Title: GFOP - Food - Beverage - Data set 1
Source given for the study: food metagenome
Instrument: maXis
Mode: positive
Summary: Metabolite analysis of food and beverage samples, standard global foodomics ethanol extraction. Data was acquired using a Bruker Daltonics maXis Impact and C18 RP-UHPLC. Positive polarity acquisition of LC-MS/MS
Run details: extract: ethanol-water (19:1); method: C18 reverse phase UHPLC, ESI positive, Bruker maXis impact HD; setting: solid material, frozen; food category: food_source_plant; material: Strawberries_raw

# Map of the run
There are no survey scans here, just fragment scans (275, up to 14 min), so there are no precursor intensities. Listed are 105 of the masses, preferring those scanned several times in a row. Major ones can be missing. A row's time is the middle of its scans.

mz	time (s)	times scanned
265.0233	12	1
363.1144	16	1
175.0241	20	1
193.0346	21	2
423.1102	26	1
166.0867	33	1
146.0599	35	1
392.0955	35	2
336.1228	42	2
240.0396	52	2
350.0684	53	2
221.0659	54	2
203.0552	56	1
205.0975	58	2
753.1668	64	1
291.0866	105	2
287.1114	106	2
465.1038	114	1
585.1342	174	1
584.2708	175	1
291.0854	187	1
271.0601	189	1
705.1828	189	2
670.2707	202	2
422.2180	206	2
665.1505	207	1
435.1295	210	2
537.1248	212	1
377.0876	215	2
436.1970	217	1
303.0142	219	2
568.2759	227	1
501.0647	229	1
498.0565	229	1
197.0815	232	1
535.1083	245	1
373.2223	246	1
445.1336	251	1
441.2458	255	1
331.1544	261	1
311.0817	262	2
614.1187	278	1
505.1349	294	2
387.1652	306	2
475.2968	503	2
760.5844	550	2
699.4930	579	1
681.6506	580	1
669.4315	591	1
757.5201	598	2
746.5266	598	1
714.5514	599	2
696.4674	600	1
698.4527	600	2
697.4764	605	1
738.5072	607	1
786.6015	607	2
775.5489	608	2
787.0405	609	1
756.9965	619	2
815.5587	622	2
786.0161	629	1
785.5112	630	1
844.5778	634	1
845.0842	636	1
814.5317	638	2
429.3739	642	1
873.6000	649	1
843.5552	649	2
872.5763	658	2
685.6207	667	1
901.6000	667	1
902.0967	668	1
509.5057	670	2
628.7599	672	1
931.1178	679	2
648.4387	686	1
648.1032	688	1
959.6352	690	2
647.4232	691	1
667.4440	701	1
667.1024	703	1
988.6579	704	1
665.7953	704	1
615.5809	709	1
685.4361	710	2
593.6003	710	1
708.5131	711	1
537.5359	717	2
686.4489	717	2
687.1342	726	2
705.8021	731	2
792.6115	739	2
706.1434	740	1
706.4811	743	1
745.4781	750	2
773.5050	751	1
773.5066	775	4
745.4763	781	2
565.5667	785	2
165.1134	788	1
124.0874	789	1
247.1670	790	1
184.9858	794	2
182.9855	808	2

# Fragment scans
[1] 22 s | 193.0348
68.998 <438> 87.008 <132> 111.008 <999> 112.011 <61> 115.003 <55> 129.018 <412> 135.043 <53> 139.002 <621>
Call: Putatively Citric acid (C6H8O7, [M+H]+): OC(=O)C(O)(CC(=O)O)CC(=O)O Regioisomers cannot be ruled out by MS2. Compound class: Organic acids and derivatives / Carboxylic acids and derivatives.
Annotated peaks: 129.018 = C5H5O4+ loss of CH2O2 + H2O; 115.003 = C4H3O4+ loss of C2H6O3; 111.008 = C5H3O3+; 87.008 = C3H3O3+; 68.998 = C3HO2+

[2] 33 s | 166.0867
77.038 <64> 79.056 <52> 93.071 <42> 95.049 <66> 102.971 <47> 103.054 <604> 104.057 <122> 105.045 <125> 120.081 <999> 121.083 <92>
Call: Phenylalanine, C9H11NO2, [M+H]+, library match (level 2). SMILES NC(Cc1ccccc1)C(=O)O Isomers are not excluded. (Carboxylic acids and derivatives).
Annotated peaks: 120.081 = C8H10N+ phenylalanine immonium; 103.054 = C8H7+ loss of CH5NO2; 95.049 = C6H7O+ loss of C3H5NO

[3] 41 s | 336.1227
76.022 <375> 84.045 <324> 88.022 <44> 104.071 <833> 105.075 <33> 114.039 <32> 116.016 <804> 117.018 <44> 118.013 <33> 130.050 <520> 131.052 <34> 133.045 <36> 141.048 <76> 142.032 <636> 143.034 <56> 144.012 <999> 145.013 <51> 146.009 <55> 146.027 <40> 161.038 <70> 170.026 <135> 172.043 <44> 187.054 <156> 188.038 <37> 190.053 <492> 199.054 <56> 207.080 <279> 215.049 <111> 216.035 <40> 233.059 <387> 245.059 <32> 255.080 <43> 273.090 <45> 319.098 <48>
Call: Likely Glutathione ethyl ester, CCOC(=O)CNC(=O)C(CS)NC(=O)CCC(N)C(=O)O or a close isomer (C12H21N3O6S, [M+H]+). Class: Carboxylic acids and derivatives.
Annotated peaks: 319.098 = C12H19N2O6S+ loss of NH3; 273.090 = C11H17N2O4S+ loss of CH5NO2; 255.080 = C11H15N2O3S+; 233.059 = C8H13N2O4S+; 215.049 = C8H11N2O3S+; 207.080 = C7H15N2O3S+; 199.054 = C8H11N2O2S+; 190.053 = C7H12NO3S+; 187.054 = C7H11N2O2S+; 172.043 = C7H10NO2S+; 170.026 = C7H8NO2S+; 161.038 = C5H9N2O2S+; 146.009 = C4H4NO5+; 144.012 = C5H6NO2S+; 142.032 = C6H8NOS+; 141.048 = C6H9N2S+; 130.050 = C5H8NO3+; 116.016 = C4H6NOS+; 104.071 = C4H10NO2+; 88.022 = C3H6NS+; 84.045 = C4H6NO+; 76.022 = C2H6NS+

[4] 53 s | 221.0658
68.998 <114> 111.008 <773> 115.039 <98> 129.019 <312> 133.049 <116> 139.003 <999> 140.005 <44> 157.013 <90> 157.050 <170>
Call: C8H13O7+; most likely C8H12O7 as [M+H]+. No structure assigned. Class: Carboxylic acids and derivatives.
Ranked candidates for C8H12O7 [M+H]+: 2-(2-ethoxy-2-oxoethyl)-2-hydroxybutanedioic acid, CCOC(=O)CC(O)(CC(=O)O)C(=O)O: 0.40; Citronensauredimethylester, COC(=O)CC(O)(CC(=O)OC)C(=O)O: 0.04; 3-ethoxycarbonyl-3-hydroxypentanedioic acid, CCOC(=O)C(O)(CC(=O)O)CC(=O)O: 0.03; none of these: 0.53
Annotated peaks: 157.050 = C7H9O4+ loss of CH2O2 + H2O; 157.013 = C6H5O5+; 133.049 = C5H9O4+ loss of C3H4O3; 129.019 = C5H5O4+ loss of C3H8O3; 115.039 = C5H7O3+; 111.008 = C5H3O3+; 68.998 = C3HO2+

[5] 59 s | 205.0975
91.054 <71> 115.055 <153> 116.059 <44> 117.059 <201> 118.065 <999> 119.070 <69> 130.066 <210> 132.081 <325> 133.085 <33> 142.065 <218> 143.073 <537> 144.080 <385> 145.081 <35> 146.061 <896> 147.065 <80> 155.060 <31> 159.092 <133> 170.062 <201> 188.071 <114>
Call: Neutral formula C11H12N2O2 ([M+H]+); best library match Tryptophan, SMILES NC(Cc1c[nH]c2ccccc12)C(=O)O. (Indoles and derivatives).
Annotated peaks: 188.071 = C11H10NO2+ loss of NH3; 159.092 = C10H11N2+ tryptophan immonium; 146.061 = C9H8NO+ loss of C2H5NO; 144.080 = C10H10N+ loss of CH3NO2; 143.073 = C10H9N+•; 142.065 = C10H8N+ loss of CH5NO2; 132.081 = C9H10N+ (*Cc1c[nH]c2ccccc12); 130.066 = C9H8N+ indolylmethyl (quinolinium); 118.065 = C8H8N+ (*c1c[nH]c2ccccc12); 115.055 = C9H7+ loss of C2H6N2O2; 91.054 = C7H7+

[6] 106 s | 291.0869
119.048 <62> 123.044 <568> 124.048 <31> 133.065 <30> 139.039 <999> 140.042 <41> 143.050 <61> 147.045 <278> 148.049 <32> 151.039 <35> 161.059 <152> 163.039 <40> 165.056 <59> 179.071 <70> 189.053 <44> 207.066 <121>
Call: C15H14O6, seen as [M+H]+. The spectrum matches epicatechin, Oc1cc(O)c2c(c1)OC(c1ccc(O)c(O)c1)C(O)C2 (MSI level 2). The spectrum does not separate it from 3`,4,4`,5,7-Pentahydroxyflavan (Oc1cc(O)c2c(c1)OC(c1ccc(O)c(O)c1)CC2O). Class: Phenylpropanoids and polyketides > Flavonoids.
Annotated peaks: 207.066 = C11H11O4+ loss of C4H4O2; 179.071 = C10H11O3+; 165.056 = C9H9O3+; 163.039 = C9H7O3+; 161.059 = C10H9O2+; 151.039 = C8H7O3+; 147.045 = C9H7O2+; 143.050 = C10H7O+; 139.039 = C7H7O3+; 133.065 = C9H9O+; 123.044 = C7H7O2+; 119.048 = C8H7O+

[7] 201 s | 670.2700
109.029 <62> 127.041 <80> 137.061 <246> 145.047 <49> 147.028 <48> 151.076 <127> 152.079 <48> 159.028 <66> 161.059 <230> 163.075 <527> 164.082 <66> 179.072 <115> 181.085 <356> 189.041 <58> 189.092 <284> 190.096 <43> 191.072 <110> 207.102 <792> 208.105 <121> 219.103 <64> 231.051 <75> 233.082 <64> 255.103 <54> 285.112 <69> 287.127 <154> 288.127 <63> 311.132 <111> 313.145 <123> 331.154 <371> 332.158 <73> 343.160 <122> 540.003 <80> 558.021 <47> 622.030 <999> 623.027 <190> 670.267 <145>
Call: C31H44NO15+; most likely C31H40O15 as [M+NH4]+. No structure assigned.
Annotated peaks: 670.267 = precursor; 343.160 = C13H27O10+; 331.154 = C19H23O5+; 313.145 = C19H21O4+; 311.132 = C22H17NO+•; 288.127 = C9H22NO9+; 287.127 = C17H19O4+; 285.112 = C17H17O4+; 255.103 = C16H15O3+; 233.082 = C13H13O4+; 231.051 = C9H11O7+; 219.103 = C13H15O3+; 207.102 = C12H15O3+; 191.072 = C14H9N+•; 189.092 = C12H13O2+; 181.085 = C10H13O3+; 179.072 = C13H9N+•; 163.075 = C10H11O2+; 161.059 = C10H9O2+; 159.028 = C6H7O5+; 151.076 = C9H11O2+; 109.029 = C6H5O2+

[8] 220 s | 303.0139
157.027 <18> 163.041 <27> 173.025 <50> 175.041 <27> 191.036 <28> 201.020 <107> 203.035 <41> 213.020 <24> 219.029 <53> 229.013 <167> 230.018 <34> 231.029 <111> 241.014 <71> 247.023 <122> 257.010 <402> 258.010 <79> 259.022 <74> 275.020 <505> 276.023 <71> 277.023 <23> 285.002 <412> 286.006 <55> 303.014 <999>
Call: Level 2: Ellagic acid | C14H6O8 | [M+H]+ | O=c1oc2c(O)c(O)cc3c(=O)oc4c(O)c(O)cc1c4c23 A positional isomer or stereoisomer could give the same spectrum. (Tannins).
Annotated peaks: 303.014 = precursor; 275.020 = C13H7O7+ loss of CO; 247.023 = C12H7O6+ loss of C2O2; 231.029 = C12H7O5+ loss of C2O3; 219.029 = C11H7O5+ loss of C3O3; 203.035 = C11H7O4+ loss of C3O4

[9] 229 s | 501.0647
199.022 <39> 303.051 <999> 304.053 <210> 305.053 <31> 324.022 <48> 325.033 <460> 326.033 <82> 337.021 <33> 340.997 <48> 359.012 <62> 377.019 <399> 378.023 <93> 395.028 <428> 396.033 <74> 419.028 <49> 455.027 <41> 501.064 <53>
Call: [M+Na]+ of C21H18O13; a weak lead is Quercetin-3-O-glucuronide, O=C(O)C1OC(Oc2c(-c3ccc(O)c(O)c3)oc3cc(O)cc(O)c3c2=O)C(O)C(O)C1O or something close to it. Class: Flavonoids.
Ranked candidates for C21H18O13 [M+Na]+: Quercetin-3-O-glucuronide, O=C(O)C1OC(Oc2c(-c3ccc(O)c(O)c3)oc3cc(O)cc(O)c3c2=O)C(O)C(O)C1O: 0.30; Hypolaetin 8-glucuronide, O=C(O)C1OC(Oc2c(O)cc(O)c3c(=O)cc(-c4ccc(O)c(O)c4)oc23)C(O)C(O)C1O: 0.07; O=C(O)C1OC(Oc2cc3oc(-c4ccc(O)c(O)c4)cc(=O)c3c(O)c2O)C(O)C(O)C1O: 0.05; none of these: 0.58
Annotated peaks: 501.064 = precursor; 419.028 = C18H11O12+ loss of C3H7NaO; 325.033 = C15H10NaO7+; 303.051 = C15H11O7+

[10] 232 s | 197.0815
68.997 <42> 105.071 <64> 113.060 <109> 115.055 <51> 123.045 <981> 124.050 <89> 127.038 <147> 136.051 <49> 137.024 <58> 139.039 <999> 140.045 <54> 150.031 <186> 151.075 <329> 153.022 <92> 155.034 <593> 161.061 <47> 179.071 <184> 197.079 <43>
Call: Tentatively 1-(2,4,6-trihydroxyphenyl)butan-1-one, CCCC(=O)c1c(O)cc(O)cc1O (C10H12O4, [M+H]+). Class: Organooxygen compounds.
Ranked candidates for C10H12O4 [M+H]+: 1-(2,4,6-trihydroxyphenyl)butan-1-one, CCCC(=O)c1c(O)cc(O)cc1O: 0.53; 2',4',5'-Trihydroxybutyrophenone, CCCC(=O)c1cc(O)c(O)cc1O: 0.17; 1-(2,3,5-trihydroxyphenyl)butan-1-one, CCCC(=O)c1cc(O)cc(O)c1O: 0.03; 1-(2,3,4-trihydroxyphenyl)butan-1-one, CCCC(=O)c1ccc(O)c(O)c1O: 0.03; none of these: 0.24
Annotated peaks: 197.079 = precursor; 179.071 = C10H11O3+ loss of H2O; 155.034 = C7H7O4+ loss of C3H6; 151.075 = C9H11O2+ loss of CH2O2; 150.031 = C8H6O3+•; 139.039 = C7H7O3+ loss of C3H6O; 137.024 = C7H5O3+ loss of C3H8O; 123.045 = C7H7O2+ loss of C3H6O2; 115.055 = C9H7+; 113.060 = C6H9O2+ loss of C4H4O2; 105.071 = C8H9+ loss of C2H4O4; 68.997 = C3HO2+

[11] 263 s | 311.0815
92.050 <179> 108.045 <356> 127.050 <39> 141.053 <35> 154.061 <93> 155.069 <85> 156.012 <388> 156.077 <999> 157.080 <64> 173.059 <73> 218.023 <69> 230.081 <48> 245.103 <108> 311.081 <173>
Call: [M+H]+ of C12H14N4O4S, probably Sulfadimethoxine, COc1cc(NS(=O)(=O)c2ccc(N)cc2)nc(OC)n1. Class: Benzene and substituted derivatives.
Ranked candidates for C12H14N4O4S [M+H]+: Sulfadimethoxine, COc1cc(NS(=O)(=O)c2ccc(N)cc2)nc(OC)n1: 0.79; sulphamoprine, COc1cc(OC)nc(NS(=O)(=O)c2ccc(N)cc2)n1: 0.09; Sulfadoxine, COc1ncnc(NS(=O)(=O)c2ccc(N)cc2)c1OC: 0.05; none of these: 0.07
Annotated peaks: 311.081 = precursor; 245.103 = C12H13N4O2+ loss of H2O2S; 218.023 = C6H8N3O4S+ (*S(=O)(=O)Nc1cc(OC)nc(OC)n1); 156.077 = C6H10N3O2+ (*Nc1cc(OC)nc(OC)n1); 156.012 = C6H6NO2S+ (*S(=O)(=O)c1ccc(N)cc1); 154.061 = C6H8N3O2+ (*Nc1cc(OC)nc(OC)n1); 108.045 = C6H6NO+; 92.050 = C6H6N+ (*c1ccc(N)cc1)

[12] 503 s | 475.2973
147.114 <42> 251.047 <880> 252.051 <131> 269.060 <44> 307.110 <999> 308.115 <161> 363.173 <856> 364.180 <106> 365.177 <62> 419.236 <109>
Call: C28H44O4P+; most likely C28H43O4P as [M+H]+. No structure assigned. Class: Organic phosphoric acids and derivatives.
Annotated peaks: 419.236 = C24H36O4P+ loss of C4H8; 364.180 = C20H29O4P+•; 363.173 = C20H28O4P+; 307.110 = C16H20O4P+; 251.047 = C12H12O4P+

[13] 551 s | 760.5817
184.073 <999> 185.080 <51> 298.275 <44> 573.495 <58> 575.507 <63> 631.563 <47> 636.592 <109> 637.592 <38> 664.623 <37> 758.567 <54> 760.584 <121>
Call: Lipid: PC 34:1 (C42H82NO8P, [M+H]+).
Annotated peaks: 760.584 = precursor; 636.592 = C40H78NO4+; 298.275 = C18H36NO2+; 185.080 = C9H13O4+; 184.073 = C5H15NO4P+

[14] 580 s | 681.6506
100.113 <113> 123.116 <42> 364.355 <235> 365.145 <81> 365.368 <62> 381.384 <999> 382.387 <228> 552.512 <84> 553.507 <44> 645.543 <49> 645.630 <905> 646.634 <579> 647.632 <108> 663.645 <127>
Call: [M+H]+ of C42H84N2O4; a weak lead is CCCCCCC(O)CCCCCCCCCCC(=O)NCCCCCCNC(=O)CCCCCCCCCCC(O)CCCCCC or something close to it. Class: Fatty Acyls.
Annotated peaks: 663.645 = C42H83N2O3+ loss of H2O; 645.630 = C42H81N2O2+ loss of 2 H2O; 381.384 = C24H49N2O+; 123.116 = C9H15+; 100.113 = C6H14N+

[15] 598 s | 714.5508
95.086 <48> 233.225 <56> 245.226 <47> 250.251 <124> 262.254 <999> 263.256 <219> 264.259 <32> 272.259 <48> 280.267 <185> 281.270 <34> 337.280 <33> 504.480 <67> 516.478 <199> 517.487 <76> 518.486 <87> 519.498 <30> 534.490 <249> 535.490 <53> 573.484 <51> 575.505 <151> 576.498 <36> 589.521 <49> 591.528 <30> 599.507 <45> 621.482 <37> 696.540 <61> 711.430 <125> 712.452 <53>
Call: A weak lead: HexCer 34:2;O3, C40H75NO9, [M+H]+.
Annotated peaks: 696.540 = C40H74NO8+ loss of H2O; 599.507 = C39H67O4+; 589.521 = C38H69O4+; 575.505 = C37H67O4+; 535.490 = C38H63O+; 534.490 = C34H64NO3+; 516.478 = C34H62NO2+; 504.480 = C33H62NO2+; 272.259 = C16H34NO2+; 262.254 = C18H32N+; 245.226 = C18H29+; 95.086 = C7H11+

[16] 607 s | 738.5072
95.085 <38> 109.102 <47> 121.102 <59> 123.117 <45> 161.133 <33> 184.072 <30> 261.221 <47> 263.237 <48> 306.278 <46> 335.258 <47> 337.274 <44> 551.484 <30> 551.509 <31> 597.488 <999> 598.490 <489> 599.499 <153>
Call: Level 3: PE 36:5 | C41H72NO8P | [M+H]+. Only the total of carbons and double bonds is known.
Annotated peaks: 597.488 = C39H65O4+; 337.274 = C21H37O3+; 335.258 = C21H35O3+; 306.278 = C20H36NO+; 263.237 = C18H31O+; 261.221 = C18H29O+; 123.117 = C9H15+; 121.102 = C9H13+; 109.102 = C8H13+

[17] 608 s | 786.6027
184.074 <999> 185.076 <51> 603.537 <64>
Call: Level 3: PC 36:2 | C44H84NO8P | [M+H]+.
Annotated peaks: 603.537 = C39H71O4+; 184.074 = C5H15NO4P+

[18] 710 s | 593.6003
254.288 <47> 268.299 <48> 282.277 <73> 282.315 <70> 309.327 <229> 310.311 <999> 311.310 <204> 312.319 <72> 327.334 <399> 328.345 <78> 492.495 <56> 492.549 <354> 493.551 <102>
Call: Likely CCCCCCCCCCCCCCCCCC(=O)NCCNC(=O)CCCCCCCCCCCCCCCCC or a close isomer (C38H76N2O2, [M+H]+). Class: Fatty Acyls.
Annotated peaks: 492.549 = C34H70N+; 310.311 = C20H40NO+; 309.327 = C20H41N2+; 282.315 = C19H40N+; 268.299 = C18H38N+

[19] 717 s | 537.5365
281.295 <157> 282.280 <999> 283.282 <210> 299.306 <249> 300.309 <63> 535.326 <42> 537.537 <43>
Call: [M+H]+ of C34H68N2O2; a weak lead is N-[2-(hexadecanoylamino)ethyl]hexadecanamide, CCCCCCCCCCCCCCCC(=O)NCCNC(=O)CCCCCCCCCCCCCCC or something close to it. Class: Fatty Acyls.
Annotated peaks: 537.537 = precursor; 299.306 = C18H39N2O+; 282.280 = C18H36NO+; 281.295 = C18H37N2+

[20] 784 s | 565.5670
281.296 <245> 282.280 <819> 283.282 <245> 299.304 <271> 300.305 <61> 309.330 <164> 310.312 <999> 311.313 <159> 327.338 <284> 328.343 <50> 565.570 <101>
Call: [M+H]+ of C36H72N2O2; a weak lead is N-[2-(hexadecanoylamino)ethyl]octadecanamide, CCCCCCCCCCCCCCCCCC(=O)NCCNC(=O)CCCCCCCCCCCCCCC or something close to it. Class: Fatty Acyls.
Annotated peaks: 565.570 = precursor; 327.338 = C20H43N2O+; 310.312 = C20H40NO+; 299.304 = C18H39N2O+; 282.280 = C18H36NO+; 281.296 = C18H37N2+

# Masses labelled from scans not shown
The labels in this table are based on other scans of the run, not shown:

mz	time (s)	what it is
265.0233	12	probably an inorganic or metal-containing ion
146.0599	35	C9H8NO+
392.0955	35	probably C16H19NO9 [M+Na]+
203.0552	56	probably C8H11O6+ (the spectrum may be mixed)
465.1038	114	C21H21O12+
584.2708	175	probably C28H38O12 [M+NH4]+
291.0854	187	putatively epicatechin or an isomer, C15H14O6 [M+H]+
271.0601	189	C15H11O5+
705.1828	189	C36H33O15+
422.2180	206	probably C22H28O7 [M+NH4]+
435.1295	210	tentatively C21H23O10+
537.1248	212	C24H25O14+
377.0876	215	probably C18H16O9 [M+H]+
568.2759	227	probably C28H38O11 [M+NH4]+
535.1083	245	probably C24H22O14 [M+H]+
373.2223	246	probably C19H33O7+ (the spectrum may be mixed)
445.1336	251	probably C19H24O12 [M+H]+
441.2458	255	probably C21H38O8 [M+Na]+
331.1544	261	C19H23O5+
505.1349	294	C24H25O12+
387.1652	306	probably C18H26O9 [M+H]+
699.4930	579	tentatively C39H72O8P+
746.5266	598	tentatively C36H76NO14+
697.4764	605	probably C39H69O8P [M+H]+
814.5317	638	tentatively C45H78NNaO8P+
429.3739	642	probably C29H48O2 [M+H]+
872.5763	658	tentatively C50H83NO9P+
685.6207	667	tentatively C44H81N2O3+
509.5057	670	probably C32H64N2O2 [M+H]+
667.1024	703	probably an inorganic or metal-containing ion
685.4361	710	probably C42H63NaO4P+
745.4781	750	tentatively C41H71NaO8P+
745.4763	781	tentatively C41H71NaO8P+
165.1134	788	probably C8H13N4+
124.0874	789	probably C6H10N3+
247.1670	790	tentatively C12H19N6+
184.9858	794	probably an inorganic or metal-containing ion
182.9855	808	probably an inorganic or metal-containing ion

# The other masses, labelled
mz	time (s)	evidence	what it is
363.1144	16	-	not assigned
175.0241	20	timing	probably [M+H-H2O]+ of the molecule that gives 193.0346 (putatively Citric acid)
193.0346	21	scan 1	putatively Citric acid, C6H8O7 [M+H]+
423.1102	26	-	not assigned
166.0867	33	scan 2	putatively Phenylalanine, C9H11NO2 [M+H]+
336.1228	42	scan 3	likely Glutathione ethyl ester or an isomer, C12H21N3O6S [M+H]+
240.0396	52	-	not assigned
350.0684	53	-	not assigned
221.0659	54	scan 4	probably C8H12O7 [M+H]+
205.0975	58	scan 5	putatively Tryptophan, C11H12N2O2 [M+H]+
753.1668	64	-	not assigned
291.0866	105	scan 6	putatively epicatechin or an isomer, C15H14O6 [M+H]+
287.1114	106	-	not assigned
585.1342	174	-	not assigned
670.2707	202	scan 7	probably C31H40O15 [M+NH4]+
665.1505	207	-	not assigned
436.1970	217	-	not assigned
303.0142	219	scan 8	putatively Ellagic acid, C14H6O8 [M+H]+
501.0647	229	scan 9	tentatively Quercetin-3-O-glucuronide or an isomer, C21H18O13 [M+Na]+
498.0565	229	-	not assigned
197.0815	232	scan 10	tentatively 1-(2,4,6-trihydroxyphenyl)butan-1-one, C10H12O4 [M+H]+
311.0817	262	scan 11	likely Sulfadimethoxine, C12H14N4O4S [M+H]+, often an added standard
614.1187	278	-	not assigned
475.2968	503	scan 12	probably C28H43O4P [M+H]+
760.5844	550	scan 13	PC 34:1, C42H82NO8P [M+H]+
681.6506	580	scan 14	tentatively CCCCCCC(O)CCCCCCCCCCC(=O)NCCCCCCNC(=O)CCCCCCCCCCC(O)CCCCCC or an isomer, C42H84N2O4 [M+H]+, usually a lab contaminant
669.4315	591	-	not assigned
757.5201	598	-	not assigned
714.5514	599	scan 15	tentatively HexCer 34:2;O3, C40H75NO9 [M+H]+
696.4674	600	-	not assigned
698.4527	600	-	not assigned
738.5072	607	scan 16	PE 36:5, C41H72NO8P [M+H]+
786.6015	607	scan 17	PC 36:2, C44H84NO8P [M+H]+
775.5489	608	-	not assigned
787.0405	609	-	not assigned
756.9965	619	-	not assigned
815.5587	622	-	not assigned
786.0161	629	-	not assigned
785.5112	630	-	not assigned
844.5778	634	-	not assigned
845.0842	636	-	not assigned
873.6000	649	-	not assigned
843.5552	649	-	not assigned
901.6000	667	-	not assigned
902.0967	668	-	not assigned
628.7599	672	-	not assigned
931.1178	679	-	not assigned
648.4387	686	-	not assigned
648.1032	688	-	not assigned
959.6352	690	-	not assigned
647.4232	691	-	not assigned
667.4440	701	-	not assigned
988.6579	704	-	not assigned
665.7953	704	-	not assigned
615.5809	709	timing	probably [M+Na]+ of the molecule that gives 593.6003 (C38H76N2O2), usually a lab contaminant
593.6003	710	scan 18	likely CCCCCCCCCCCCCCCCCC(=O)NCCNC(=O)CCCCCCCCCCCCCCCCC or an isomer, C38H76N2O2 [M+H]+, usually a lab contaminant
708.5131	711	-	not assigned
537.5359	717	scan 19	tentatively N-[2-(hexadecanoylamino)ethyl]hexadecanamide or an isomer, C34H68N2O2 [M+H]+, usually a lab contaminant
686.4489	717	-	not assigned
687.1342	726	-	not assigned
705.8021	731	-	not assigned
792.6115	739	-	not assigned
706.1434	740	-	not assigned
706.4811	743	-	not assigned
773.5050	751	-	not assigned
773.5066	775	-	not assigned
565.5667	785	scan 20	tentatively N-[2-(hexadecanoylamino)ethyl]octadecanamide or an isomer, C36H72N2O2 [M+H]+, usually a lab contaminant

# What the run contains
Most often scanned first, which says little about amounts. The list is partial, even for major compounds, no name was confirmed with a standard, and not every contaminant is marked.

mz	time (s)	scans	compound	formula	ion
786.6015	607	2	PC 36:2	C44H84NO8P	[M+H]+
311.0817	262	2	likely Sulfadimethoxine, often an added standard	C12H14N4O4S	[M+H]+
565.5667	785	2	tentatively N-[2-(hexadecanoylamino)ethyl]octadecanamide or an isomer, usually a lab contaminant	C36H72N2O2	[M+H]+
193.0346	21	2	putatively Citric acid	C6H8O7	[M+H]+
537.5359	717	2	tentatively N-[2-(hexadecanoylamino)ethyl]hexadecanamide or an isomer, usually a lab contaminant	C34H68N2O2	[M+H]+
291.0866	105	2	putatively epicatechin or an isomer	C15H14O6	[M+H]+
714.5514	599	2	tentatively HexCer 34:2;O3	C40H75NO9	[M+H]+
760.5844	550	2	PC 34:1	C42H82NO8P	[M+H]+
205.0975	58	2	putatively Tryptophan	C11H12N2O2	[M+H]+
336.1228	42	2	likely Glutathione ethyl ester or an isomer	C12H21N3O6S	[M+H]+
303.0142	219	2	putatively Ellagic acid	C14H6O8	[M+H]+
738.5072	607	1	PE 36:5	C41H72NO8P	[M+H]+
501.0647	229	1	tentatively Quercetin-3-O-glucuronide or an isomer	C21H18O13	[M+Na]+
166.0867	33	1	putatively Phenylalanine	C9H11NO2	[M+H]+
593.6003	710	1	likely CCCCCCCCCCCCCCCCCC(=O)NCCNC(=O)CCCCCCCCCCCCCCCCC or an isomer, usually a lab contaminant	C38H76N2O2	[M+H]+
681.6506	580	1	tentatively CCCCCCC(O)CCCCCCCCCCC(=O)NCCCCCCNC(=O)CCCCCCCCCCC(O)CCCCCC or an isomer, usually a lab contaminant	C42H84N2O4	[M+H]+
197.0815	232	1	tentatively 1-(2,4,6-trihydroxyphenyl)butan-1-one	C10H12O4	[M+H]+